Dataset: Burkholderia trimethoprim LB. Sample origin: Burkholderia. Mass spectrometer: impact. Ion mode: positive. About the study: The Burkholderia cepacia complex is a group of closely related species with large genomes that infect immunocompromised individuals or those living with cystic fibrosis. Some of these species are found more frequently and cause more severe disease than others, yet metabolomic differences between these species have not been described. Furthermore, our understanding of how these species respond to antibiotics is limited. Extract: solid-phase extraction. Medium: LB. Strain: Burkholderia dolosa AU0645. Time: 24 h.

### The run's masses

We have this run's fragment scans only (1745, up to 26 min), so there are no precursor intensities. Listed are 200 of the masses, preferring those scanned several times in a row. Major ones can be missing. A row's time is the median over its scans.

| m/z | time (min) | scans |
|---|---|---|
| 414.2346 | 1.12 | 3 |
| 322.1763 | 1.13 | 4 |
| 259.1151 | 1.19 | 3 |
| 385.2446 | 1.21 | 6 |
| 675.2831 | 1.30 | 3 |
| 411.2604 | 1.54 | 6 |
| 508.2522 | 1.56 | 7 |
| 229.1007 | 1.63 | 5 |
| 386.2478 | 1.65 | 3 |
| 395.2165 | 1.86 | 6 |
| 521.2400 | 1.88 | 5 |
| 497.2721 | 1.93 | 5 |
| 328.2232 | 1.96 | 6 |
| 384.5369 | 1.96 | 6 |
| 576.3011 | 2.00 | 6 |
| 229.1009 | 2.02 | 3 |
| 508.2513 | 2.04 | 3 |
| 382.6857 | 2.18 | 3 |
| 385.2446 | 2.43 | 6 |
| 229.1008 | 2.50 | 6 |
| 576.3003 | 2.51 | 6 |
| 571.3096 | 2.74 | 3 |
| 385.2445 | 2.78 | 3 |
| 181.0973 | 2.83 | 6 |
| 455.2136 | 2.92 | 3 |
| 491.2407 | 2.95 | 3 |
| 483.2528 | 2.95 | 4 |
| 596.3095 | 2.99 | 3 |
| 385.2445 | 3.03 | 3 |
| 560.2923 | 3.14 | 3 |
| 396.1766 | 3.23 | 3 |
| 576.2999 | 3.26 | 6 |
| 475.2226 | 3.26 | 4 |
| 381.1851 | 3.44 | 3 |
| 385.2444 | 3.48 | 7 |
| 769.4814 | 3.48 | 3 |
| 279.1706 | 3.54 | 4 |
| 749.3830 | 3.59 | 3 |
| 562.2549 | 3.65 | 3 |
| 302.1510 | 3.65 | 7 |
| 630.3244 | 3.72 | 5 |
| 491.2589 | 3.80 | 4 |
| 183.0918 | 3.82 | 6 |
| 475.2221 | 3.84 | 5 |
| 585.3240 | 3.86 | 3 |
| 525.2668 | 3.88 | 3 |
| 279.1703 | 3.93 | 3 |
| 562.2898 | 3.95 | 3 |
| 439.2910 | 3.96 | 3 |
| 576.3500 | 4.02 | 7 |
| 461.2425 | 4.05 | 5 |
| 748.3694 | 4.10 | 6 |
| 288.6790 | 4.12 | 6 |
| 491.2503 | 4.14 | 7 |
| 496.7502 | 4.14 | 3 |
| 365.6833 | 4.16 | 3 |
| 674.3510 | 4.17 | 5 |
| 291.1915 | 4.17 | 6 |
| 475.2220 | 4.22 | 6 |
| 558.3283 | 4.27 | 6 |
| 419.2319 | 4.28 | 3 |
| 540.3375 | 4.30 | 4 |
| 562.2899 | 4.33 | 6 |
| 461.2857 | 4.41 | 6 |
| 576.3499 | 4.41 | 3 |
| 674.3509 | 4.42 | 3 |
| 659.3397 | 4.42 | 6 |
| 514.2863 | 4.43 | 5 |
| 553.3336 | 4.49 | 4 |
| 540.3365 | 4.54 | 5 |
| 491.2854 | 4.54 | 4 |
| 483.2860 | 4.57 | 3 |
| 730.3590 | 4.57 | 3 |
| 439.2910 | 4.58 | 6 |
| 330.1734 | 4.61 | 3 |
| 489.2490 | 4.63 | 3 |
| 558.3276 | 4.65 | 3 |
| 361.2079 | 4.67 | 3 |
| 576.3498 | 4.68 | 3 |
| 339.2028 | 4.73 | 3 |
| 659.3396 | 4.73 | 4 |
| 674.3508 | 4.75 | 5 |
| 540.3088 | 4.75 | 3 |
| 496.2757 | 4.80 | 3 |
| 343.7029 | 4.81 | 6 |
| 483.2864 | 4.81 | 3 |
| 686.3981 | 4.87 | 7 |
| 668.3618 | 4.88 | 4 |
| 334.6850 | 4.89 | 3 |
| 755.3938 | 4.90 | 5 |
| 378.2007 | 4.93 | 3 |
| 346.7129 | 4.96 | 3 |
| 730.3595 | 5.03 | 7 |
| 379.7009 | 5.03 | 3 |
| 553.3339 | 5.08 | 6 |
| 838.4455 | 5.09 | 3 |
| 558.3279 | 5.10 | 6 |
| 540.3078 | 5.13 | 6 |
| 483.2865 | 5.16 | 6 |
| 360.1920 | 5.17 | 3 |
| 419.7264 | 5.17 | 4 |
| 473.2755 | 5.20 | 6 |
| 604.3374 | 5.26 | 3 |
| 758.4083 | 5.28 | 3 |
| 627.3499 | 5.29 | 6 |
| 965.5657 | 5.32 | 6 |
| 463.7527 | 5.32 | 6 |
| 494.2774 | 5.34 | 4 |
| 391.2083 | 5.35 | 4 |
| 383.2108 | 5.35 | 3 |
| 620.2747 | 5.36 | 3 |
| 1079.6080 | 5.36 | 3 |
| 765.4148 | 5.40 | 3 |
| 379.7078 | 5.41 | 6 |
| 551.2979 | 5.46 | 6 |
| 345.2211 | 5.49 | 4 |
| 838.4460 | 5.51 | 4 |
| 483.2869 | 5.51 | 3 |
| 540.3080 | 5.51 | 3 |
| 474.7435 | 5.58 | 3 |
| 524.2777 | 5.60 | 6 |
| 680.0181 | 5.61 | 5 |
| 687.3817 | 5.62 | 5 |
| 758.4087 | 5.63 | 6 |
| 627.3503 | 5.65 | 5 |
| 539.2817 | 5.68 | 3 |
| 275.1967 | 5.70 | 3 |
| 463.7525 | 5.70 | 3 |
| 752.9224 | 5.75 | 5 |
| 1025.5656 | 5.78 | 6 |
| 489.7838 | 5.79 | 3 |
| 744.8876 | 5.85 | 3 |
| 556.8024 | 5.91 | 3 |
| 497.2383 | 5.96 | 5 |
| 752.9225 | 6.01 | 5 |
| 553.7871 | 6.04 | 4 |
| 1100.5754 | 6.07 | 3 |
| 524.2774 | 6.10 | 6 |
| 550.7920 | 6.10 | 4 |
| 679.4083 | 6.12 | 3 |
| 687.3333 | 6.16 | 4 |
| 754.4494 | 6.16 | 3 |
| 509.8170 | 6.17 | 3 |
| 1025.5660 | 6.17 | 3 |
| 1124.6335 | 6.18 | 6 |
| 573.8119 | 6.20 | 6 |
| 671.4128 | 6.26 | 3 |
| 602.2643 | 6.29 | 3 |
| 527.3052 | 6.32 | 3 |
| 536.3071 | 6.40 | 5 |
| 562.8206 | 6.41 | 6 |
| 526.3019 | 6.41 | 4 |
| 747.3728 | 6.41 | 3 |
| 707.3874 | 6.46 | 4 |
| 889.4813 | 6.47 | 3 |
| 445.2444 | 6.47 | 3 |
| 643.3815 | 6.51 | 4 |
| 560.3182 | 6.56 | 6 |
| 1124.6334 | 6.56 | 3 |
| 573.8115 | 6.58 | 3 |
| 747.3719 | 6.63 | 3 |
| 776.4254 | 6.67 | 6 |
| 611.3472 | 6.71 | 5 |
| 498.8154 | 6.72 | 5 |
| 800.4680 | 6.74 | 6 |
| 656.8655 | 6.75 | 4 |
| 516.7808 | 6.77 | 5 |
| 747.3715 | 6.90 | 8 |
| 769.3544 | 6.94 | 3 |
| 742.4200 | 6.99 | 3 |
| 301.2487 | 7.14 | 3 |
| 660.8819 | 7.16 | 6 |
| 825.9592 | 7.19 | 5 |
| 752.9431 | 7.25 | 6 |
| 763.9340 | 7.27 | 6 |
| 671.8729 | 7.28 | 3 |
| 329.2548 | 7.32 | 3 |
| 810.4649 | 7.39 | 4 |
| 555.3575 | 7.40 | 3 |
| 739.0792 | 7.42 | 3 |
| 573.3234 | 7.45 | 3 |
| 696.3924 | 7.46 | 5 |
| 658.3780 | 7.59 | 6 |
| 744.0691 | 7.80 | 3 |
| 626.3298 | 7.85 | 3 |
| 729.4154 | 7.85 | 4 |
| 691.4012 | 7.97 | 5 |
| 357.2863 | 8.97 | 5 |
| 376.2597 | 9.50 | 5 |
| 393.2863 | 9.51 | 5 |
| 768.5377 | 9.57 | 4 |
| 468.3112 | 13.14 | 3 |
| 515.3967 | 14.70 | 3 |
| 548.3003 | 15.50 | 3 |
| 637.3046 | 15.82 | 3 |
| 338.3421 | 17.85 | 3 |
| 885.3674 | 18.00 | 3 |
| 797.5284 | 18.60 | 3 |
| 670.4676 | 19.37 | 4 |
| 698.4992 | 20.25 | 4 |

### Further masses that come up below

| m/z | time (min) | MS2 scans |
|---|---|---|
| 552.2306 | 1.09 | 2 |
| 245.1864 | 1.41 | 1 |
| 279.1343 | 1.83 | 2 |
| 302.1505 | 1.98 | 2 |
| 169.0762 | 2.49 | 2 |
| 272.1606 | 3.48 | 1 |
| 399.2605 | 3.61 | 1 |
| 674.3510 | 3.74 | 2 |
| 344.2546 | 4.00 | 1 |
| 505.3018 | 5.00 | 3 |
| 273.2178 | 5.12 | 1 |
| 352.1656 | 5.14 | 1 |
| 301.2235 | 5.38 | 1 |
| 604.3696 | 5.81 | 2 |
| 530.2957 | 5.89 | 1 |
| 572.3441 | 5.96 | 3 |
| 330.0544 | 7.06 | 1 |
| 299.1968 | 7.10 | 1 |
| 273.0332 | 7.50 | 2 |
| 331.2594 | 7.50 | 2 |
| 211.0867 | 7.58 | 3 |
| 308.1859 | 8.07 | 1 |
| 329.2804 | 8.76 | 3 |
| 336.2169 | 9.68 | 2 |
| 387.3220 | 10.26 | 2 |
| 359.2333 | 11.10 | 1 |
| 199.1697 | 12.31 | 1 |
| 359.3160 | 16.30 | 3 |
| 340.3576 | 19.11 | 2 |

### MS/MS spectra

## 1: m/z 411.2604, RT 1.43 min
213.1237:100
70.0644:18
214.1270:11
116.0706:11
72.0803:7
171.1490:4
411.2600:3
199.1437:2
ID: [M+H]+ of C20H34N4O5; probably CC(C)C(N)C(=O)NC(C(=O)N1CCCC1C(=O)N1CCCC1C(=O)O)C(C)C or a near isomer. Likely class: Polypeptides.
Fragment ions: 70.0644: C4H8N+; 72.0803: C4H10N+; 116.0706: C5H10NO2+; 171.1490: C9H19N2O+; 213.1237: C10H17N2O3+ (loss of C10H18N2O2); 411.2600: precursor

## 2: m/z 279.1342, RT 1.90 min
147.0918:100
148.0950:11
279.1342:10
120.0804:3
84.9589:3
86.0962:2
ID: Likely alpha-ribazole, Cc1cc2ncn(C3OC(CO)C(O)C3O)c2cc1C (C14H18N2O4, [M+H]+). Likely class: Nucleoside and nucleotide analogues.
Fragment ions: 147.0918: C9H11N2+ (*n1cnc2cc(C)c(C)cc21); 279.1342: precursor
Structure candidates for C14H18N2O4 [M+H]+, most likely first: alpha-ribazole, Cc1cc2ncn(C3OC(CO)C(O)C3O)c2cc1C (0.81); not listed (0.19)

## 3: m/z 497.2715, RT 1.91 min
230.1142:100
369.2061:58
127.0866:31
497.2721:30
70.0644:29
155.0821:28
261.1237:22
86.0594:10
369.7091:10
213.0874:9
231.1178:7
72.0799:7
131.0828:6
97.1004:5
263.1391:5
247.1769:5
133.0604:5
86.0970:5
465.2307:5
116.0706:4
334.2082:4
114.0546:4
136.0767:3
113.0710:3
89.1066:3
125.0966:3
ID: Tentatively CCC(C)C(NC(=O)C1CCCN1C(=O)CN)C(=O)N1CCCC1C(=O)NC(CC(N)=O)C(=O)O or a related isomer (C22H36N6O7, [M+H]+). Likely class: Polypeptides.
Fragment ions: 70.0644: C4H8N+; 72.0799: C4H10N+; 86.0594: C4H8NO+; 86.0970: C5H12N+; 97.1004: C7H13+; 116.0706: C5H10NO2+; 127.0866: C6H11N2O+; 133.0604: C4H9N2O3+; 155.0821: C7H11N2O2+; 230.1142: C9H16N3O4+; 247.1769: C10H23N4O3+; 261.1237: C14H17N2O3+; 263.1391: C14H19N2O3+; 497.2721: precursor
Structure candidates for C22H36N6O7 [M+H]+, most likely first: CCC(C)C(NC(=O)C1CCCN1C(=O)CN)C(=O)N1CCCC1C(=O)NC(CC(N)=O)C(=O)O (0.21); CC(C)CC(NC(=O)C1CCCN1C(=O)CN)C(=O)N1CCCC1C(=O)NC(CC(N)=O)C(=O)O (in silico) (0.05); CCC(C)C(NC(=O)CNC(=O)C1CCCN1)C(=O)N1CCCC1C(=O)NC(CC(N)=O)C(=O)O (in silico) (0.03); not listed (0.71)

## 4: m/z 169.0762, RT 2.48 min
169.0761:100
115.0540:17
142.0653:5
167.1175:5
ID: Tentatively Norharman, c1ccc2c(c1)[nH]c1cnccc12 (C11H8N2, [M+H]+). Likely class: Indoles and derivatives.
Fragment ions: 115.0540: C9H7+ (loss of C2H2N2); 142.0653: C10H8N+ (loss of HCN); 169.0761: precursor
Structure candidates for C11H8N2 [M+H]+, most likely first: Norharman, c1ccc2c(c1)[nH]c1cnccc12 (0.55); 5-Carboline, c1ccc2c(c1)[nH]c1ccncc12 (0.04); not listed (0.41)

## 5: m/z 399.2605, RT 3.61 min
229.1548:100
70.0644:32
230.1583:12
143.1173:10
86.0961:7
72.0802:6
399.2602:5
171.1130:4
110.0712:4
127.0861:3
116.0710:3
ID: Tentatively CCC(C)C(NC(=O)C1CCCN1C(=O)C(NC(=O)C(C)N)C(C)C)C(=O)O or a related isomer (C19H34N4O5, [M+H]+).
Fragment ions: 70.0644: C4H8N+; 72.0802: C4H10N+; 86.0961: C5H12N+; 143.1173: C7H15N2O+; 171.1130: C8H15N2O2+; 229.1548: C11H21N2O3+ (loss of C8H14N2O2); 399.2602: precursor
Structure candidates for C19H34N4O5 [M+H]+, most likely first: CCC(C)C(NC(=O)C1CCCN1C(=O)C(NC(=O)C(C)N)C(C)C)C(=O)O (0.36); CC(C)CC(NC(=O)C1CCCN1C(=O)C(NC(=O)C(C)N)C(C)C)C(=O)O (in silico) (0.03); not listed (0.61)

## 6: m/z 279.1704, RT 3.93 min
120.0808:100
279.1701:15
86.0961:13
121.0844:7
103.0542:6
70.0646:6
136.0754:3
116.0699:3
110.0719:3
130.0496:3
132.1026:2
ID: Tentatively H-Phe-Leu-OH, CC(C)CC(NC(=O)C(N)Cc1ccccc1)C(=O)O or a related isomer (C15H22N2O3, [M+H]+). Likely class: Carboxylic acids and derivatives.
Fragment ions: 70.0646: C4H8N+; 86.0961: C5H12N+ (loss of C10H11NO3); 103.0542: C8H7+ (loss of C7H16N2O3); 279.1701: precursor

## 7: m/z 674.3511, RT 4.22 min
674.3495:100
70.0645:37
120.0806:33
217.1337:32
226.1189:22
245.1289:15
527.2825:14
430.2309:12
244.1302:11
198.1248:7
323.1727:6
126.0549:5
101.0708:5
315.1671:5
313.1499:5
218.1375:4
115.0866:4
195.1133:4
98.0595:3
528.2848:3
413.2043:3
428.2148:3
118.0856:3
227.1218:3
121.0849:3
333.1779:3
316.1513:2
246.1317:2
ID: [M+H]+ of C32H47N7O9; probably CC(C)C(NC(=O)C(CO)NC(=O)C(CCC(N)=O)NC(=O)C1CCCN1C(=O)C1CCCN1C(=O)C(N)Cc1ccccc1)C(=O)O or a near isomer. Likely class: Polypeptides.
Fragment ions: 70.0645: C4H8N+; 98.0595: C5H8NO+; 101.0708: C4H9N2O+; 115.0866: C5H11N2O+; 118.0856: C5H12NO2+; 126.0549: C6H8NO2+; 195.1133: C10H15N2O2+; 217.1337: C13H17N2O+; 226.1189: C10H16N3O3+; 245.1289: C14H17N2O2+; 315.1671: C13H23N4O5+; 323.1727: C17H25NO5+•; 428.2148: C18H30N5O7+; 527.2825: C23H39N6O8+ (loss of C9H9NO); 674.3495: precursor

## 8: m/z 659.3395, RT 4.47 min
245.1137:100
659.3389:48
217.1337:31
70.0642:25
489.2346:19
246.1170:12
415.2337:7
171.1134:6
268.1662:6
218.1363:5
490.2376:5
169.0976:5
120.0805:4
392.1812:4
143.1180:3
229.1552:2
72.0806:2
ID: [M+H]+ of C32H46N6O9; probably CC(NC(=O)C(N)C(C)C)C(=O)N1CCCC1C(=O)NC(Cc1ccccc1)C(=O)N1CCCC1C(=O)NC(CCC(=O)O)C(=O)O or a near isomer. Likely class: Carboxylic acids and derivatives.
Fragment ions: 70.0642: C4H8N+; 169.0976: C8H13N2O2+; 171.1134: C8H15N2O2+; 217.1337: C13H17N2O+; 268.1662: C13H22N3O3+; 489.2346: C24H33N4O7+ (loss of C8H14N2O2); 659.3389: precursor

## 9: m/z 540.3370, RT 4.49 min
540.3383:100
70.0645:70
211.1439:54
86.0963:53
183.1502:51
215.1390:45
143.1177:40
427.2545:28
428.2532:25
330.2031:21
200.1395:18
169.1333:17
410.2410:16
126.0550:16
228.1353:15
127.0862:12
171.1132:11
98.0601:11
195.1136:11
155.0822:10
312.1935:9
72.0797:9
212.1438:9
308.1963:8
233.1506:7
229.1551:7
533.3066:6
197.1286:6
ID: Tentatively CCC(C)C(N)C(=O)N1CCCC1C(=O)N1CCCC1C(=O)NC(CC(C)C)C(=O)NC(C(=O)O)C(C)O or a related isomer (C26H45N5O7, [M+H]+). Likely class: Polypeptides.
Fragment ions: 70.0645: C4H8N+; 86.0963: C5H12N+; 98.0601: C5H8NO+; 126.0550: C6H8NO2+; 127.0862: C6H11N2O+; 143.1177: C7H15N2O+; 155.0822: C7H11N2O2+; 169.1333: C9H17N2O+; 171.1132: C8H15N2O2+; 183.1502: C10H19N2O+; 195.1136: C10H15N2O2+; 197.1286: C10H17N2O2+; 200.1395: C9H18N3O2+; 211.1439: C11H19N2O2+; 212.1438: C15H18N+; 215.1390: C10H19N2O3+; 229.1551: C11H21N2O3+; 308.1963: C16H26N3O3+; 312.1935: C17H28O5+•; 330.2031: C15H28N3O5+; 427.2545: C20H35N4O6+ (loss of C6H11NO); 428.2532: C24H34N3O4+; 540.3383: precursor
Structure candidates for C26H45N5O7 [M+H]+, most likely first: CCC(C)C(N)C(=O)N1CCCC1C(=O)N1CCCC1C(=O)NC(CC(C)C)C(=O)NC(C(=O)O)C(C)O (0.28); CCC(C)C(N)C(=O)N1CCCC1C(=O)N1CCCC1C(=O)NC(C(=O)NC(C(=O)O)C(C)O)C(C)CC (in silico) (0.03); CC(C)CC(N)C(=O)N1CCCC1C(=O)N1CCCC1C(=O)NC(CC(C)C)C(=O)NC(C(=O)O)C(C)O (in silico) (0.03); not listed (0.66)

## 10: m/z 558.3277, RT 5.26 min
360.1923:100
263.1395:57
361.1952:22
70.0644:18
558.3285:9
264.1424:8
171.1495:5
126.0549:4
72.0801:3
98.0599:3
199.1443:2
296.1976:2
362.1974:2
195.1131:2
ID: [M+H]+ of C29H43N5O6; probably CC(C)C(N)C(=O)NC(C(=O)N1CCCC1C(=O)N1CCCC1C(=O)NC(Cc1ccccc1)C(=O)O)C(C)C or a near isomer. Likely class: Polypeptides.
Fragment ions: 70.0644: C4H8N+; 126.0549: C6H8NO2+; 171.1495: C9H19N2O+; 263.1395: C14H19N2O3+; 360.1923: C19H26N3O4+ (loss of C10H18N2O2); 558.3285: precursor

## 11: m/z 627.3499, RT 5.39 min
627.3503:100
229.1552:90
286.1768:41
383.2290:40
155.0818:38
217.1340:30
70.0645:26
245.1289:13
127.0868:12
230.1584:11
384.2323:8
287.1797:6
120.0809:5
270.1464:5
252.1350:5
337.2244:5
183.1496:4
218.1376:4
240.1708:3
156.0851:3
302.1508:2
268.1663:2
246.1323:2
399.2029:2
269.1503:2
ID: [M+H]+ of C32H46N6O7; probably Isoleucine, L-prolyl-phenylalanyl-prolylglycyl-prolyl-, CCC(C)C(NC(=O)C1CCCN1C(=O)CNC(=O)C1CCCN1C(=O)C(Cc1ccccc1)NC(=O)C1CCCN1)C(=O)O or a near isomer. Likely class: Polypeptides.
Fragment ions: 70.0645: C4H8N+; 127.0868: C6H11N2O+; 155.0818: C7H11N2O2+; 183.1496: C10H19N2O+; 217.1340: C13H17N2O+; 229.1552: C11H21N2O3+; 245.1289: C14H17N2O2+; 252.1350: C12H18N3O3+; 286.1768: C13H24N3O4+; 337.2244: C17H29N4O3+; 383.2290: C18H31N4O5+; 627.3503: precursor

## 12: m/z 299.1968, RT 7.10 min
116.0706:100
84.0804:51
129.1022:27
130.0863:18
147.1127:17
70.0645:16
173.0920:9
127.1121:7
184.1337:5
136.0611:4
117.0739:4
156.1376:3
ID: [M+H]+ of C15H26N2O4; probably 1-[2-(octanoylamino)acetyl]pyrrolidine-2-carboxylic acid, CCCCCCCC(=O)NCC(=O)N1CCCC1C(=O)O or a near isomer. Likely class: Carboxylic acids and derivatives.
Fragment ions: 70.0645: C4H8N+; 84.0804: C5H10N+; 116.0706: C5H10NO2+ (loss of C10H17NO2); 127.1121: C8H15O+ (loss of C7H12N2O3); 129.1022: C6H13N2O+ (loss of C9H14O3); 130.0863: C6H12NO2+ (loss of C9H15NO2); 136.0611: C4H10NO4+ (loss of C11H17N); 147.1127: C6H15N2O2+ (loss of C9H12O2); 173.0920: C7H13N2O3+ (loss of C8H14O); 184.1337: C10H18NO2+ (loss of C5H9NO2)

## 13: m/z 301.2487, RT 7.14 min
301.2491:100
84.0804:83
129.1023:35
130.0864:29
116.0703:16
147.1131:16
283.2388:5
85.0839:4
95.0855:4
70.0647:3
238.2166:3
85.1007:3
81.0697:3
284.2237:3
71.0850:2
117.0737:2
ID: [M+H]+ of C16H32N2O3; probably Lys-C10:0, CCCCCCCCCC(=O)NC(CCCCN)C(=O)O or a near isomer. Likely class: Carboxylic acids and derivatives.
Fragment ions: 70.0647: C4H8N+; 84.0804: C5H10N+; 95.0855: C7H11+; 116.0703: C5H10NO2+ (loss of C11H23NO); 129.1023: C6H13N2O+ (loss of C10H20O2); 130.0864: C6H12NO2+ (loss of C10H21NO); 147.1131: C6H15N2O2+ (loss of C10H18O); 283.2388: C16H31N2O2+ (loss of H2O); 301.2491: precursor
Structure candidates for C16H32N2O3 [M+H]+, most likely first: Lys-C10:0, CCCCCCCCCC(=O)NC(CCCCN)C(=O)O (0.49); not listed (0.51)

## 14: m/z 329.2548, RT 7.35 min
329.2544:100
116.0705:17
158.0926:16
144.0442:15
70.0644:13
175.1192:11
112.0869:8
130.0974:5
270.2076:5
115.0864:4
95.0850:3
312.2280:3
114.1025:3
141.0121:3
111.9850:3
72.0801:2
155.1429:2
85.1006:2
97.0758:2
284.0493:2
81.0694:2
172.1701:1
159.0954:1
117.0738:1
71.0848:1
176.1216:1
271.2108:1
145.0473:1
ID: Tentatively C10:0 N-Acyl Arginine, CCCCCCCCCC(=O)NC(CCCNC(=N)N)C(=O)O or a related isomer (C16H32N4O3, [M+H]+). This structure is predicted, not taken from a compound database. Likely class: Carboxylic acids and derivatives.
Fragment ions: 70.0644: C4H8N+; 71.0848: C5H11+; 72.0801: C4H10N+; 81.0694: C6H9+; 85.1006: C6H13+; 95.0850: C7H11+; 97.0758: C5H9N2+; 112.0869: C5H10N3+; 114.1025: C5H12N3+; 115.0864: C5H11N2O+; 116.0705: C5H10NO2+; 130.0974: C5H12N3O+ (loss of C11H21NO2); 144.0442: C9H6NO+; 155.1429: C10H19O+ (loss of C6H14N4O2); 158.0926: C6H12N3O2+ (loss of C10H21NO); 172.1701: C10H22NO+ (loss of C6H11N3O2); 175.1192: C6H15N4O2+ (loss of C10H18O); 312.2280: C16H30N3O3+ (loss of NH3); 329.2544: precursor

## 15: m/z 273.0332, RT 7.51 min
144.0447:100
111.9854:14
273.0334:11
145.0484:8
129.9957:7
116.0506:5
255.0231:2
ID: Likely Indolokine A5, O=C(O)c1csc(C(=O)c2c[nH]c3ccccc23)n1 (C13H8N2O3S, [M+H]+). Likely class: Indoles and derivatives.
Fragment ions: 111.9854: C4H2NOS+ (loss of C9H7NO2); 129.9957: C4H4NO2S+ (*c1nc(C(=O)O)cs1); 144.0447: C9H6NO+ (*C(=O)c1c[nH]c2ccccc12); 273.0334: precursor
Structure candidates for C13H8N2O3S [M+H]+, most likely first: Indolokine A5, O=C(O)c1csc(C(=O)c2c[nH]c3ccccc23)n1 (0.74); 1H-indole-3-carbonyl 1,3-thiazole-4-carboxylate, O=C(OC(=O)c1c[nH]c2ccccc12)c1cscn1 (0.03); not listed (0.23)

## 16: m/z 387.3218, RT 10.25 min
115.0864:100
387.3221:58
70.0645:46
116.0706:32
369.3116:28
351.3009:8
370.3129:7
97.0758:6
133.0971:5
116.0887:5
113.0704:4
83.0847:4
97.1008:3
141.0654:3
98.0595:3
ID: Tentatively 3-hydroxyhexadecanoyl ornithine, CCCCCCCCCCCCCC(O)CC(=O)NC(CCCN)C(=O)O or a related isomer (C21H42N2O4, [M+H]+). Likely class: Carboxylic acids and derivatives.
Fragment ions: 70.0645: C4H8N+; 97.0758: C5H9N2+; 113.0704: C5H9N2O+; 115.0864: C5H11N2O+; 116.0706: C5H10NO2+; 133.0971: C5H13N2O2+; 351.3009: C21H39N2O2+ (loss of 2 H2O); 369.3116: C21H41N2O3+ (loss of H2O); 387.3221: precursor

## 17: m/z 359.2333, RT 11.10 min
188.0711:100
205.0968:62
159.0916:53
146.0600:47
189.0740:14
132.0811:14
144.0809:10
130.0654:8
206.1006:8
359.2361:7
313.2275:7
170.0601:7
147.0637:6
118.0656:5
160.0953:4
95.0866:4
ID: [M+H]+ of C10:0 N-Acyl Tryptophan (C21H30N2O3); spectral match. CCCCCCCCCC(=O)NC(Cc1c[nH]c2ccccc12)C(=O)O Regioisomers cannot be ruled out by MS2.
Fragment ions: 118.0656: C8H8N+ (*c1c[nH]c2ccccc12); 130.0654: C9H8N+ indolylmethyl (quinolinium); 132.0811: C9H10N+ (*Cc1c[nH]c2ccccc12); 144.0809: C10H10N+; 146.0600: C9H8NO+; 159.0916: C10H11N2+ tryptophan immonium; 170.0601: C11H8NO+ (loss of C10H23NO2); 188.0711: C11H10NO2+ (*C(Cc1c[nH]c2ccccc12)C(=O)O); 205.0968: C11H13N2O2+ (*NC(Cc1c[nH]c2ccccc12)C(=O)O); 313.2275: C20H29N2O+ (loss of CH2O2); 359.2361: precursor

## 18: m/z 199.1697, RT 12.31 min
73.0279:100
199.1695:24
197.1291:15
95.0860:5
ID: Probably FA 12:1, C12H22O2, as [M+H]+.
Fragment ions: 73.0279: C3H5O2+ (loss of C9H18); 95.0860: C7H11+ (loss of C5H12O2); 199.1695: precursor

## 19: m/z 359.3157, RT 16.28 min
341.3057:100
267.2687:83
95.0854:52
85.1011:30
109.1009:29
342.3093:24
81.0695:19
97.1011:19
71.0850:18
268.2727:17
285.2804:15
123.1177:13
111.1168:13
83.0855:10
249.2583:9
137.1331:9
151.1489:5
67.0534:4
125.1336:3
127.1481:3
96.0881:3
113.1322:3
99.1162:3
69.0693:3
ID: C21H42O4, [M+H]+: MG 18:0 or an isomer (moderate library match). The spectrum gives chain length, not branching or attachment site. Compound class: monoacylglycerol.
Fragment ions: 67.0534: C5H7+; 69.0693: C5H9+; 71.0850: C5H11+; 81.0695: C6H9+; 83.0855: C6H11+; 85.1011: C6H13+; 95.0854: C7H11+; 97.1011: C7H13+; 99.1162: C7H15+; 109.1009: C8H13+; 111.1168: C8H15+; 123.1177: C9H15+; 137.1331: C10H17+; 151.1489: C11H19+; 249.2583: C18H33+; 267.2687: C18H35O+ (loss of C3H8O3); 341.3057: C21H41O3+ (loss of H2O)

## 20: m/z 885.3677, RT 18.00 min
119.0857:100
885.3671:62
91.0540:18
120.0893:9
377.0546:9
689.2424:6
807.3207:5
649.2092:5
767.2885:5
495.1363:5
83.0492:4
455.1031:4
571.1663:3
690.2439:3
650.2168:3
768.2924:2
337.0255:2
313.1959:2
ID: Tentatively CC(C)(c1ccccc1)c1ccc(OP2(=O)OCC3(CO2)COP(=O)(Oc2ccc(C(C)(C)c4ccccc4)cc2C(C)(C)c2ccccc2)OC3)c(C(C)(C)c2ccccc2)c1 (C53H58O8P2, [M+H]+). This scan alone may not settle the call.
Fragment ions: 83.0492: C5H7O+; 91.0540: C7H7+; 119.0857: C9H11+; 377.0546: C14H19O8P2+; 495.1363: C30H24O5P+; 689.2424: C38H43O8P2+ (loss of C15H16); 767.2885: C44H49O8P2+ (loss of C9H10); 807.3207: C47H53O8P2+ (loss of C6H6); 885.3671: precursor
Structure candidates for C53H58O8P2 [M+H]+, most likely first: CC(C)(c1ccccc1)c1ccc(OP2(=O)OCC3(CO2)COP(=O)(Oc2ccc(C(C)(C)c4ccccc4)cc2C(C)(C)c2ccccc2)OC3)c(C(C)(C)c2ccccc2)c1 (0.52); not listed (0.48)

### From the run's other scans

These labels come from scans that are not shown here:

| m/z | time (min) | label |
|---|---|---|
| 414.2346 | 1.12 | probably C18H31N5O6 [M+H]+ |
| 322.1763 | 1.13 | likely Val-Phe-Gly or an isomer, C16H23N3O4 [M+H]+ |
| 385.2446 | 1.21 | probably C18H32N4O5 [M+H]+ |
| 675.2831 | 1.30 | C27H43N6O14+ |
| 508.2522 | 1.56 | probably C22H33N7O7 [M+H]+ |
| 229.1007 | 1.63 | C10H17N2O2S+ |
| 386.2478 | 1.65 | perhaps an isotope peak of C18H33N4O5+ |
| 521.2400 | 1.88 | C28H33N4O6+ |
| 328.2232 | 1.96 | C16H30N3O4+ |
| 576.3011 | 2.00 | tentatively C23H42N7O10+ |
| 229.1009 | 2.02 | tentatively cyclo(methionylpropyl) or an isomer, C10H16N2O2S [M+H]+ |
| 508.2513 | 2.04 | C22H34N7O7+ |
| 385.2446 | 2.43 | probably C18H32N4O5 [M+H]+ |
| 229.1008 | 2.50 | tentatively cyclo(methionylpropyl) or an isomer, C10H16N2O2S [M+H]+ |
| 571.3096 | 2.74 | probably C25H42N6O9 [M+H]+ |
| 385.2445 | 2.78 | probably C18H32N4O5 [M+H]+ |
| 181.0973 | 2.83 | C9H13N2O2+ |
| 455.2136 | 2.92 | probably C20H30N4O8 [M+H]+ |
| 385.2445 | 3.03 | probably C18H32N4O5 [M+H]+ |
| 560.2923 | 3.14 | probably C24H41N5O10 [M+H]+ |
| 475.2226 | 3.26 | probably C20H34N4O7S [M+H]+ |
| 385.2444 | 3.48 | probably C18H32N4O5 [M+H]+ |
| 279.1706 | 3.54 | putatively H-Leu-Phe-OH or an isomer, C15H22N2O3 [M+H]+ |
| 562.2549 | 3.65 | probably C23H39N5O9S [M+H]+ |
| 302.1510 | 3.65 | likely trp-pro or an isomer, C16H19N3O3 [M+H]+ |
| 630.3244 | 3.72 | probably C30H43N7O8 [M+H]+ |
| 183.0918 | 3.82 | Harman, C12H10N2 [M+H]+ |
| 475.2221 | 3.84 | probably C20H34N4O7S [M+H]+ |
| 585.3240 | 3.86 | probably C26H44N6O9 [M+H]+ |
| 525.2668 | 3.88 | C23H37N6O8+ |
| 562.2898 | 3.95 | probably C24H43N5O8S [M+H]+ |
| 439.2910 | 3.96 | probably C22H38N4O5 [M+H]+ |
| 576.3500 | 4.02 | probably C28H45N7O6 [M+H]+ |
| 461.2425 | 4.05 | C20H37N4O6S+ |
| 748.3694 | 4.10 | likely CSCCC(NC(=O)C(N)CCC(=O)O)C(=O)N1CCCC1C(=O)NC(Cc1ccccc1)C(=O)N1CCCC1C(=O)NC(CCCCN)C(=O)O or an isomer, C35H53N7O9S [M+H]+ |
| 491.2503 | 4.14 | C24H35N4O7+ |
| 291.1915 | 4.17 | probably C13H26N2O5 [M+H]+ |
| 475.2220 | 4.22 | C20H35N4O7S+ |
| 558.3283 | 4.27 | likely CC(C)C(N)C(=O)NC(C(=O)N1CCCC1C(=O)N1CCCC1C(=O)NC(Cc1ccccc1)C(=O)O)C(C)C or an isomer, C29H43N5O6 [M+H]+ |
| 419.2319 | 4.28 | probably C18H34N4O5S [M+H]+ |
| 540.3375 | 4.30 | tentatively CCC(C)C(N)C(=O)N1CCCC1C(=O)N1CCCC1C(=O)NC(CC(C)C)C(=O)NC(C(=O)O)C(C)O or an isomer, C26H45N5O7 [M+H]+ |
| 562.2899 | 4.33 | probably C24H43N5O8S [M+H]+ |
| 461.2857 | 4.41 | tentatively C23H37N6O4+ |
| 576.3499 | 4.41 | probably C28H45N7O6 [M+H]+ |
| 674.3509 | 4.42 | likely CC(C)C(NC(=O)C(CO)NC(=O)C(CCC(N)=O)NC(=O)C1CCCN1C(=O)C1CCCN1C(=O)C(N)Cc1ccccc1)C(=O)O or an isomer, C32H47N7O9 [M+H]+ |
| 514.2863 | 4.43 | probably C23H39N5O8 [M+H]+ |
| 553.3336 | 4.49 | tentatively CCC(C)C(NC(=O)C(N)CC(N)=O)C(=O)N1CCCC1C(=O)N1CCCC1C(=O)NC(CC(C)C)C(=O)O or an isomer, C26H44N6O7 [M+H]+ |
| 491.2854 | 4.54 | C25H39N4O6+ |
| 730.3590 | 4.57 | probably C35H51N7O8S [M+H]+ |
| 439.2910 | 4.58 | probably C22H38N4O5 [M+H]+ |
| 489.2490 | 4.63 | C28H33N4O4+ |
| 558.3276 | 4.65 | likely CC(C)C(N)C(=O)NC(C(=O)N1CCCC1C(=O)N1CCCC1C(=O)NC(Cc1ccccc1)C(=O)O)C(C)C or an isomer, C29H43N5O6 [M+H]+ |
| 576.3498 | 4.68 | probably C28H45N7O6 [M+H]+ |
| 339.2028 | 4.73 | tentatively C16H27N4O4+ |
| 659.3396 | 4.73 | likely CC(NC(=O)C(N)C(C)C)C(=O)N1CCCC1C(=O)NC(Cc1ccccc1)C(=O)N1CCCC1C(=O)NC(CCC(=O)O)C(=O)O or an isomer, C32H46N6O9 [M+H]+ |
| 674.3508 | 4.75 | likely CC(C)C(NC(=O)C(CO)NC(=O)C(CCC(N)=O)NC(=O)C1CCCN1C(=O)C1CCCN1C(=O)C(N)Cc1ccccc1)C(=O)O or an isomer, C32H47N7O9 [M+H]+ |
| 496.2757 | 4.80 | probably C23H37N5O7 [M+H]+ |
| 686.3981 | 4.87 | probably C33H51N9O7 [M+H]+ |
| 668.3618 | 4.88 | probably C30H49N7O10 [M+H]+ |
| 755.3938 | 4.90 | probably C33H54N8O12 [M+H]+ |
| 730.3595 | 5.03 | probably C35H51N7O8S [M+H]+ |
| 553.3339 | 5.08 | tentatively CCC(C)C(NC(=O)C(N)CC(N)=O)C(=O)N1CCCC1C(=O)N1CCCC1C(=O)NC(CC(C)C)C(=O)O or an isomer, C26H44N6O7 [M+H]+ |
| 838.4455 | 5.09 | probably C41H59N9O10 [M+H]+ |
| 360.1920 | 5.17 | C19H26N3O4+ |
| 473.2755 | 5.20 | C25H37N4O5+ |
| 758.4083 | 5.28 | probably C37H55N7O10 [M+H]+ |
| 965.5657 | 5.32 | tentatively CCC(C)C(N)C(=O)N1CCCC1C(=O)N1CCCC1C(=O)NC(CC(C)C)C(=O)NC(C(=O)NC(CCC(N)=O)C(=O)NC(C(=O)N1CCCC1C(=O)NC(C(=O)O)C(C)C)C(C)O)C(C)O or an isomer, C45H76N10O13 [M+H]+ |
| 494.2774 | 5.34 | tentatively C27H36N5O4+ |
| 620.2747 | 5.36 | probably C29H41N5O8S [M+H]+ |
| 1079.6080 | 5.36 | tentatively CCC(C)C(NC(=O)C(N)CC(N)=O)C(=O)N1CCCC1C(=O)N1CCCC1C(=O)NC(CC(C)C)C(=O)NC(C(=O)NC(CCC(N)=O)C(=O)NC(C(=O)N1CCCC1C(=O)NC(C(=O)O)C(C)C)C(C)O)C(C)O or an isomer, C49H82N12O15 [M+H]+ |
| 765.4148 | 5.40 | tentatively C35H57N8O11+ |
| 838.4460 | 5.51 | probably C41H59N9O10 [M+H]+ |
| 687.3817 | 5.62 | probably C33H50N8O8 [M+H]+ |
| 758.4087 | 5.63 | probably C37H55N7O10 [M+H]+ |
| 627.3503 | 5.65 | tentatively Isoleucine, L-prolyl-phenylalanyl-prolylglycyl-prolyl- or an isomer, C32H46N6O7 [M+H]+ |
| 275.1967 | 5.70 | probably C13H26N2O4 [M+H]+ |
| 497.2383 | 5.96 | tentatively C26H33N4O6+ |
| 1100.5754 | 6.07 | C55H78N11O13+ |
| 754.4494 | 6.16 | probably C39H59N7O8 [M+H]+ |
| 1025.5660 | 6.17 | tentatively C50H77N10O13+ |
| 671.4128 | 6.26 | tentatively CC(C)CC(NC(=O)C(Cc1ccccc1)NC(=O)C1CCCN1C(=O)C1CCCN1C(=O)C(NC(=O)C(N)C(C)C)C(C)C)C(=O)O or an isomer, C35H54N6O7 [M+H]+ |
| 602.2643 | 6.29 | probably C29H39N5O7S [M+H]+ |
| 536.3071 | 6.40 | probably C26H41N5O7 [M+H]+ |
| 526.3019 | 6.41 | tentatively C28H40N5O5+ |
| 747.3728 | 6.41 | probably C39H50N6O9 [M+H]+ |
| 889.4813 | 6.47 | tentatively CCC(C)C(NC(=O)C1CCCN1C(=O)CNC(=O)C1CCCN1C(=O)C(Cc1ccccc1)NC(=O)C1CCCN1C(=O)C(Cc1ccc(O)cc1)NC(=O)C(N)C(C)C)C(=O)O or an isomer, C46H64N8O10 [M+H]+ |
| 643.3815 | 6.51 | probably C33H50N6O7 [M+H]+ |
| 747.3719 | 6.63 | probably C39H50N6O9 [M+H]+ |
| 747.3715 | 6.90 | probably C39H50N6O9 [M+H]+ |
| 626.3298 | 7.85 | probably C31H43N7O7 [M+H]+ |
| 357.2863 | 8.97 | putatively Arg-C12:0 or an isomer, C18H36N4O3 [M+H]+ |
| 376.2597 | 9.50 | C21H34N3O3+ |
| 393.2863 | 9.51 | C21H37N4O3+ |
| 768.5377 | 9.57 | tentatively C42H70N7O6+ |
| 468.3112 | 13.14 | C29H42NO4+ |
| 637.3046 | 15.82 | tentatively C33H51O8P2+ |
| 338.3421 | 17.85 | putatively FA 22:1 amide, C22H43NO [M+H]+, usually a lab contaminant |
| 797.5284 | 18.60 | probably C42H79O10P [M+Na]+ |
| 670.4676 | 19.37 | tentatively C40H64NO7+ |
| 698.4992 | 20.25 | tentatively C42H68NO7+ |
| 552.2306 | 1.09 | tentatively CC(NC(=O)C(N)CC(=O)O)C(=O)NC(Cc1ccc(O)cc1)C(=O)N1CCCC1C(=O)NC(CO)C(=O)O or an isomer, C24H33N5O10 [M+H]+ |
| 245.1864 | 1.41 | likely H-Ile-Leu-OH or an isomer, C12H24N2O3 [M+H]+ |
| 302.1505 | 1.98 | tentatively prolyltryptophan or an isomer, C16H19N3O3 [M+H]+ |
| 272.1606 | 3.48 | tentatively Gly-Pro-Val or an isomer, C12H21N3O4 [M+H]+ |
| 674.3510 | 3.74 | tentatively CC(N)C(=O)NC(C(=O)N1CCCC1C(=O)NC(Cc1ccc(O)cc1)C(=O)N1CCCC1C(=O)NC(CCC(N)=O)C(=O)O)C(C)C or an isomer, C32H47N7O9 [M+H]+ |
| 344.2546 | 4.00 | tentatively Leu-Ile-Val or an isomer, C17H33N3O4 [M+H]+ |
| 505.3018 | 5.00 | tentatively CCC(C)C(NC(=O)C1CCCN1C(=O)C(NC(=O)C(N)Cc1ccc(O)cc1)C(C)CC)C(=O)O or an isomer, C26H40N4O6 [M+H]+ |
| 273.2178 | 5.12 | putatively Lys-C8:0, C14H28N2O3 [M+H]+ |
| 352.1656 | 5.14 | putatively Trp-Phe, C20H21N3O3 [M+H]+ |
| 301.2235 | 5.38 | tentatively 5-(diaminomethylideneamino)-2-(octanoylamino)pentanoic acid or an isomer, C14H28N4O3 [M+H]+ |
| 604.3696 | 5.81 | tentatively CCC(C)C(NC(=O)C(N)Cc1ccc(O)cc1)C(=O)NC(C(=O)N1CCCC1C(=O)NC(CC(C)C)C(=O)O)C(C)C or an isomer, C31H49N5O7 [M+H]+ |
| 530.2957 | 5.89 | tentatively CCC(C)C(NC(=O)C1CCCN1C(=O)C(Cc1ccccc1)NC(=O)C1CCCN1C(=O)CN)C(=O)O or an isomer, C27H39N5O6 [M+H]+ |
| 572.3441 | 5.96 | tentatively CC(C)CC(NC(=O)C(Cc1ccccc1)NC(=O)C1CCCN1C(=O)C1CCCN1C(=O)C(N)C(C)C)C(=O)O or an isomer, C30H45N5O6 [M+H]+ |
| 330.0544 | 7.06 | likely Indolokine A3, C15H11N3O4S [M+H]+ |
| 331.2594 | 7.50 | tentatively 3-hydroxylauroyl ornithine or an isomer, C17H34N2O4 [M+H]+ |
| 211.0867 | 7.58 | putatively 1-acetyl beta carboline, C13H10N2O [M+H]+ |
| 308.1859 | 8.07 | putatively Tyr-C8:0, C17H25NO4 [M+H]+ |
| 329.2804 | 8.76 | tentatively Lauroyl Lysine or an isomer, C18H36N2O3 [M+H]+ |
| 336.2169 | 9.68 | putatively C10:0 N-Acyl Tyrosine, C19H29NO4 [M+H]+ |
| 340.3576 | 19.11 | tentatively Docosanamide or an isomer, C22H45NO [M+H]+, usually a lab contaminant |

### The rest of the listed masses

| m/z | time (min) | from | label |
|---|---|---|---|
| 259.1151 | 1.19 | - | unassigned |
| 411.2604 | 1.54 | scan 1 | likely CC(C)C(N)C(=O)NC(C(=O)N1CCCC1C(=O)N1CCCC1C(=O)O)C(C)C or an isomer, C20H34N4O5 [M+H]+ |
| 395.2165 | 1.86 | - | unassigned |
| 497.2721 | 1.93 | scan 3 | tentatively CCC(C)C(NC(=O)C1CCCN1C(=O)CN)C(=O)N1CCCC1C(=O)NC(CC(N)=O)C(=O)O or an isomer, C22H36N6O7 [M+H]+ |
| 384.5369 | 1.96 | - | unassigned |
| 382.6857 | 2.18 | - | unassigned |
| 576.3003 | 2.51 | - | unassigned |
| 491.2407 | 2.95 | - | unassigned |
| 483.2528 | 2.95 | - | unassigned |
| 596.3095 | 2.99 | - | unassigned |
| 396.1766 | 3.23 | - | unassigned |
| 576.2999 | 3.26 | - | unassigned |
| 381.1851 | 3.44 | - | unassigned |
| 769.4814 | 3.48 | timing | probably [2M+H]+ of the molecule that gives 385.2444 (C18H32N4O5) |
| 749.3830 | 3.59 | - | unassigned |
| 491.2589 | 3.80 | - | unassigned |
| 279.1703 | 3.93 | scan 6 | tentatively H-Phe-Leu-OH or an isomer, C15H22N2O3 [M+H]+ |
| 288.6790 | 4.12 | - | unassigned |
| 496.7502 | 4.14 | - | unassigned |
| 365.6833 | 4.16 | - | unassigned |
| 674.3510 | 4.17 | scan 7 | likely CC(C)C(NC(=O)C(CO)NC(=O)C(CCC(N)=O)NC(=O)C1CCCN1C(=O)C1CCCN1C(=O)C(N)Cc1ccccc1)C(=O)O or an isomer, C32H47N7O9 [M+H]+ |
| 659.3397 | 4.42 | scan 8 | likely CC(NC(=O)C(N)C(C)C)C(=O)N1CCCC1C(=O)NC(Cc1ccccc1)C(=O)N1CCCC1C(=O)NC(CCC(=O)O)C(=O)O or an isomer, C32H46N6O9 [M+H]+ |
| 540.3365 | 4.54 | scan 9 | tentatively CCC(C)C(N)C(=O)N1CCCC1C(=O)N1CCCC1C(=O)NC(CC(C)C)C(=O)NC(C(=O)O)C(C)O or an isomer, C26H45N5O7 [M+H]+ |
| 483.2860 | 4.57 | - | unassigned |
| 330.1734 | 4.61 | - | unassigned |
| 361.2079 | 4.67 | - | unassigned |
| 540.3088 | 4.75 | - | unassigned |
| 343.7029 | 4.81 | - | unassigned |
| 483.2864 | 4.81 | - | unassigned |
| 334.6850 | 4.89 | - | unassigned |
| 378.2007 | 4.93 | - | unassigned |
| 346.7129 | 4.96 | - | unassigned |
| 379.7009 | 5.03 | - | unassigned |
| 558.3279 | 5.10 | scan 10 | likely CC(C)C(N)C(=O)NC(C(=O)N1CCCC1C(=O)N1CCCC1C(=O)NC(Cc1ccccc1)C(=O)O)C(C)C or an isomer, C29H43N5O6 [M+H]+ |
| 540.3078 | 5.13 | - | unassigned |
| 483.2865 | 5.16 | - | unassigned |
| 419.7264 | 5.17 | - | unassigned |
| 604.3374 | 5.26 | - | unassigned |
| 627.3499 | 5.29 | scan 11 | likely Isoleucine, L-prolyl-phenylalanyl-prolylglycyl-prolyl- or an isomer, C32H46N6O7 [M+H]+ |
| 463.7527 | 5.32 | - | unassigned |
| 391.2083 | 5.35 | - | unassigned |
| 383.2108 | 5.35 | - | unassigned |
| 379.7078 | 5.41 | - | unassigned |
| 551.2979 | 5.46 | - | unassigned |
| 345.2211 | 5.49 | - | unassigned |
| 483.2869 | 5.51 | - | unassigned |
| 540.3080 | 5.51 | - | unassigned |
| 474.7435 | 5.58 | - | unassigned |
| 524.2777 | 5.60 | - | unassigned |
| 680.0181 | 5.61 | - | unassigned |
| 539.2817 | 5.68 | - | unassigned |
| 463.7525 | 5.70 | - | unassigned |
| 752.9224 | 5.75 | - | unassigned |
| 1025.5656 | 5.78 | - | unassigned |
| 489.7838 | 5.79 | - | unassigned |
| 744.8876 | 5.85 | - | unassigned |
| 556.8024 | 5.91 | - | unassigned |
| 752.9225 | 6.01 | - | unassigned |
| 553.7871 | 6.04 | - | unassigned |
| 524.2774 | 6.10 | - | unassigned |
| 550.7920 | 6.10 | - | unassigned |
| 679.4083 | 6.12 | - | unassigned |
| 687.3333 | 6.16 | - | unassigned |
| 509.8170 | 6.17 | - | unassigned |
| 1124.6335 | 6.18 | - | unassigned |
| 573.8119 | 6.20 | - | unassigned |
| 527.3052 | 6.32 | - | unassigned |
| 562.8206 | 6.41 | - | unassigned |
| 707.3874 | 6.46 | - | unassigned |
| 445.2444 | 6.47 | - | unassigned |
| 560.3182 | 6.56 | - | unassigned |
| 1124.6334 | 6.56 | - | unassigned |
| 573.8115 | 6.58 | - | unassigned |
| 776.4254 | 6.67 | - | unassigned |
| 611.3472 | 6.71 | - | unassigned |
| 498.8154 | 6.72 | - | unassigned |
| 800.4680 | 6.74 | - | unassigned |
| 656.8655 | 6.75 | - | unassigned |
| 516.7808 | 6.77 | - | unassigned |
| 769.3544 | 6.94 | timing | probably [M+Na]+ of the molecule that gives 747.3715 (C39H50N6O9) |
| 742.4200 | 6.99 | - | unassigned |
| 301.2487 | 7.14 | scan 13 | likely Lys-C10:0 or an isomer, C16H32N2O3 [M+H]+ |
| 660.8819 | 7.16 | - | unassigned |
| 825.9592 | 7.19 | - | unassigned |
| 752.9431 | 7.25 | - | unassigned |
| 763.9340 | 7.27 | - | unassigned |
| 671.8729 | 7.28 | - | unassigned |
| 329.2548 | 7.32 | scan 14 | tentatively C10:0 N-Acyl Arginine or an isomer, C16H32N4O3 [M+H]+ |
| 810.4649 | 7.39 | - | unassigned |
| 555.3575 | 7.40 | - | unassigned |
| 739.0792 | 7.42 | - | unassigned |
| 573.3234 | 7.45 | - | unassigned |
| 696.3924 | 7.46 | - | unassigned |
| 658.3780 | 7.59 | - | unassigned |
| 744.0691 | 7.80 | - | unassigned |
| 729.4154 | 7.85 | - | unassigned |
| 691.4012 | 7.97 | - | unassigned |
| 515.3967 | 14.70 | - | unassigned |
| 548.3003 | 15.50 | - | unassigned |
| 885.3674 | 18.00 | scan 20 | tentatively CC(C)(c1ccccc1)c1ccc(OP2(=O)OCC3(CO2)COP(=O)(Oc2ccc(C(C)(C)c4ccccc4)cc2C(C)(C)c2ccccc2)OC3)c(C(C)(C)c2ccccc2)c1, C53H58O8P2 [M+H]+, usually a lab contaminant |
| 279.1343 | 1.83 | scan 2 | likely alpha-ribazole, C14H18N2O4 [M+H]+ |
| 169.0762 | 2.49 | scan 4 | tentatively Norharman, C11H8N2 [M+H]+ |
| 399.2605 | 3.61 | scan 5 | tentatively CCC(C)C(NC(=O)C1CCCN1C(=O)C(NC(=O)C(C)N)C(C)C)C(=O)O or an isomer, C19H34N4O5 [M+H]+ |
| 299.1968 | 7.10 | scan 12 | likely 1-[2-(octanoylamino)acetyl]pyrrolidine-2-carboxylic acid or an isomer, C15H26N2O4 [M+H]+ |
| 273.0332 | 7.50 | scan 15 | likely Indolokine A5, C13H8N2O3S [M+H]+ |
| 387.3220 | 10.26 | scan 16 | tentatively 3-hydroxyhexadecanoyl ornithine or an isomer, C21H42N2O4 [M+H]+ |
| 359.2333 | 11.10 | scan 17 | putatively C10:0 N-Acyl Tryptophan, C21H30N2O3 [M+H]+ |
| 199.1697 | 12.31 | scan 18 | likely FA 12:1, C12H22O2 [M+H]+ |
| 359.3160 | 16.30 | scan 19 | tentatively MG 18:0 or an isomer, C21H42O4 [M+H]+ |

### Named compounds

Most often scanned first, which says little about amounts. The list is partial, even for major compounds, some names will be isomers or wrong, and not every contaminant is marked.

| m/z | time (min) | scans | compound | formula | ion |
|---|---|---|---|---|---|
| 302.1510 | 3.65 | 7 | likely trp-pro or an isomer | C16H19N3O3 | [M+H]+ |
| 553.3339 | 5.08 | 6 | tentatively CCC(C)C(NC(=O)C(N)CC(N)=O)C(=O)N1CCCC1C(=O)N1CCCC1C(=O)NC(CC(C)C)C(=O)O or an isomer | C26H44N6O7 | [M+H]+ |
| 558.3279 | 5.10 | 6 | likely CC(C)C(N)C(=O)NC(C(=O)N1CCCC1C(=O)N1CCCC1C(=O)NC(Cc1ccccc1)C(=O)O)C(C)C or an isomer | C29H43N5O6 | [M+H]+ |
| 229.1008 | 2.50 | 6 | tentatively cyclo(methionylpropyl) or an isomer | C10H16N2O2S | [M+H]+ |
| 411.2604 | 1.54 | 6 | likely CC(C)C(N)C(=O)NC(C(=O)N1CCCC1C(=O)N1CCCC1C(=O)O)C(C)C or an isomer | C20H34N4O5 | [M+H]+ |
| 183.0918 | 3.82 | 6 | Harman | C12H10N2 | [M+H]+ |
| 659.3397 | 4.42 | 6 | likely CC(NC(=O)C(N)C(C)C)C(=O)N1CCCC1C(=O)NC(Cc1ccccc1)C(=O)N1CCCC1C(=O)NC(CCC(=O)O)C(=O)O or an isomer | C32H46N6O9 | [M+H]+ |
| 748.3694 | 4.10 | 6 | likely CSCCC(NC(=O)C(N)CCC(=O)O)C(=O)N1CCCC1C(=O)NC(Cc1ccccc1)C(=O)N1CCCC1C(=O)NC(CCCCN)C(=O)O or an isomer | C35H53N7O9S | [M+H]+ |
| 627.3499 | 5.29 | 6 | likely Isoleucine, L-prolyl-phenylalanyl-prolylglycyl-prolyl- or an isomer | C32H46N6O7 | [M+H]+ |
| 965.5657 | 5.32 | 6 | tentatively CCC(C)C(N)C(=O)N1CCCC1C(=O)N1CCCC1C(=O)NC(CC(C)C)C(=O)NC(C(=O)NC(CCC(N)=O)C(=O)NC(C(=O)N1CCCC1C(=O)NC(C(=O)O)C(C)C)C(C)O)C(C)O or an isomer | C45H76N10O13 | [M+H]+ |
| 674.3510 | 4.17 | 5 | likely CC(C)C(NC(=O)C(CO)NC(=O)C(CCC(N)=O)NC(=O)C1CCCN1C(=O)C1CCCN1C(=O)C(N)Cc1ccccc1)C(=O)O or an isomer | C32H47N7O9 | [M+H]+ |
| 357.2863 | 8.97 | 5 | putatively Arg-C12:0 or an isomer | C18H36N4O3 | [M+H]+ |
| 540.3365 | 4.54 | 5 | tentatively CCC(C)C(N)C(=O)N1CCCC1C(=O)N1CCCC1C(=O)NC(CC(C)C)C(=O)NC(C(=O)O)C(C)O or an isomer | C26H45N5O7 | [M+H]+ |
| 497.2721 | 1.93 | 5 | tentatively CCC(C)C(NC(=O)C1CCCN1C(=O)CN)C(=O)N1CCCC1C(=O)NC(CC(N)=O)C(=O)O or an isomer | C22H36N6O7 | [M+H]+ |
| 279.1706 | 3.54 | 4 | putatively H-Leu-Phe-OH or an isomer | C15H22N2O3 | [M+H]+ |
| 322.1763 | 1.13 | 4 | likely Val-Phe-Gly or an isomer | C16H23N3O4 | [M+H]+ |
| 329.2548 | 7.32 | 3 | tentatively C10:0 N-Acyl Arginine or an isomer | C16H32N4O3 | [M+H]+ |
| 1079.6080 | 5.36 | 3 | tentatively CCC(C)C(NC(=O)C(N)CC(N)=O)C(=O)N1CCCC1C(=O)N1CCCC1C(=O)NC(CC(C)C)C(=O)NC(C(=O)NC(CCC(N)=O)C(=O)NC(C(=O)N1CCCC1C(=O)NC(C(=O)O)C(C)C)C(C)O)C(C)O or an isomer | C49H82N12O15 | [M+H]+ |
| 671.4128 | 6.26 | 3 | tentatively CC(C)CC(NC(=O)C(Cc1ccccc1)NC(=O)C1CCCN1C(=O)C1CCCN1C(=O)C(NC(=O)C(N)C(C)C)C(C)C)C(=O)O or an isomer | C35H54N6O7 | [M+H]+ |
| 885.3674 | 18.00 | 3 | tentatively CC(C)(c1ccccc1)c1ccc(OP2(=O)OCC3(CO2)COP(=O)(Oc2ccc(C(C)(C)c4ccccc4)cc2C(C)(C)c2ccccc2)OC3)c(C(C)(C)c2ccccc2)c1, usually a lab contaminant | C53H58O8P2 | [M+H]+ |
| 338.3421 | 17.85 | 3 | putatively FA 22:1 amide, usually a lab contaminant | C22H43NO | [M+H]+ |
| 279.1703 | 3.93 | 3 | tentatively H-Phe-Leu-OH or an isomer | C15H22N2O3 | [M+H]+ |
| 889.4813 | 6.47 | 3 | tentatively CCC(C)C(NC(=O)C1CCCN1C(=O)CNC(=O)C1CCCN1C(=O)C(Cc1ccccc1)NC(=O)C1CCCN1C(=O)C(Cc1ccc(O)cc1)NC(=O)C(N)C(C)C)C(=O)O or an isomer | C46H64N8O10 | [M+H]+ |
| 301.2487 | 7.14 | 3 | likely Lys-C10:0 or an isomer | C16H32N2O3 | [M+H]+ |
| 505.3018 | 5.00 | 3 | tentatively CCC(C)C(NC(=O)C1CCCN1C(=O)C(NC(=O)C(N)Cc1ccc(O)cc1)C(C)CC)C(=O)O or an isomer | C26H40N4O6 | [M+H]+ |
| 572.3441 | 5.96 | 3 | tentatively CC(C)CC(NC(=O)C(Cc1ccccc1)NC(=O)C1CCCN1C(=O)C1CCCN1C(=O)C(N)C(C)C)C(=O)O or an isomer | C30H45N5O6 | [M+H]+ |
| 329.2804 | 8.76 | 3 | tentatively Lauroyl Lysine or an isomer | C18H36N2O3 | [M+H]+ |
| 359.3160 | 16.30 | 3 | tentatively MG 18:0 or an isomer | C21H42O4 | [M+H]+ |
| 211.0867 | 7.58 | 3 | putatively 1-acetyl beta carboline | C13H10N2O | [M+H]+ |
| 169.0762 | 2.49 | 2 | tentatively Norharman | C11H8N2 | [M+H]+ |
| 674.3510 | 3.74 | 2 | tentatively CC(N)C(=O)NC(C(=O)N1CCCC1C(=O)NC(Cc1ccc(O)cc1)C(=O)N1CCCC1C(=O)NC(CCC(N)=O)C(=O)O)C(C)C or an isomer | C32H47N7O9 | [M+H]+ |
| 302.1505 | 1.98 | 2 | tentatively prolyltryptophan or an isomer | C16H19N3O3 | [M+H]+ |
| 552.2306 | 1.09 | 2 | tentatively CC(NC(=O)C(N)CC(=O)O)C(=O)NC(Cc1ccc(O)cc1)C(=O)N1CCCC1C(=O)NC(CO)C(=O)O or an isomer | C24H33N5O10 | [M+H]+ |
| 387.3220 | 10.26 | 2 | tentatively 3-hydroxyhexadecanoyl ornithine or an isomer | C21H42N2O4 | [M+H]+ |
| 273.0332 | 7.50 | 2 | likely Indolokine A5 | C13H8N2O3S | [M+H]+ |
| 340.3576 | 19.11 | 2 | tentatively Docosanamide or an isomer, usually a lab contaminant | C22H45NO | [M+H]+ |
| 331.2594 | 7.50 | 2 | tentatively 3-hydroxylauroyl ornithine or an isomer | C17H34N2O4 | [M+H]+ |
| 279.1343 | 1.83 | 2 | likely alpha-ribazole | C14H18N2O4 | [M+H]+ |
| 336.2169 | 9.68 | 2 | putatively C10:0 N-Acyl Tyrosine | C19H29NO4 | [M+H]+ |
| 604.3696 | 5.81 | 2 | tentatively CCC(C)C(NC(=O)C(N)Cc1ccc(O)cc1)C(=O)NC(C(=O)N1CCCC1C(=O)NC(CC(C)C)C(=O)O)C(C)C or an isomer | C31H49N5O7 | [M+H]+ |
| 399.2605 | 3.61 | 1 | tentatively CCC(C)C(NC(=O)C1CCCN1C(=O)C(NC(=O)C(C)N)C(C)C)C(=O)O or an isomer | C19H34N4O5 | [M+H]+ |
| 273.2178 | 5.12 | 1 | putatively Lys-C8:0 | C14H28N2O3 | [M+H]+ |
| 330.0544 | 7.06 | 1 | likely Indolokine A3 | C15H11N3O4S | [M+H]+ |
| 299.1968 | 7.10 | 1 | likely 1-[2-(octanoylamino)acetyl]pyrrolidine-2-carboxylic acid or an isomer | C15H26N2O4 | [M+H]+ |
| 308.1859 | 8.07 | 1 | putatively Tyr-C8:0 | C17H25NO4 | [M+H]+ |
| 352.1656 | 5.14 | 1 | putatively Trp-Phe | C20H21N3O3 | [M+H]+ |
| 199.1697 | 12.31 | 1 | likely FA 12:1 | C12H22O2 | [M+H]+ |
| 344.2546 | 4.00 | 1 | tentatively Leu-Ile-Val or an isomer | C17H33N3O4 | [M+H]+ |
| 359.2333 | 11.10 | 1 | putatively C10:0 N-Acyl Tryptophan | C21H30N2O3 | [M+H]+ |
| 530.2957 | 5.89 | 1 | tentatively CCC(C)C(NC(=O)C1CCCN1C(=O)C(Cc1ccccc1)NC(=O)C1CCCN1C(=O)CN)C(=O)O or an isomer | C27H39N5O6 | [M+H]+ |
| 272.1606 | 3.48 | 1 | tentatively Gly-Pro-Val or an isomer | C12H21N3O4 | [M+H]+ |
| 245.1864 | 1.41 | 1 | likely H-Ile-Leu-OH or an isomer | C12H24N2O3 | [M+H]+ |
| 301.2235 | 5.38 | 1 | tentatively 5-(diaminomethylideneamino)-2-(octanoylamino)pentanoic acid or an isomer | C14H28N4O3 | [M+H]+ |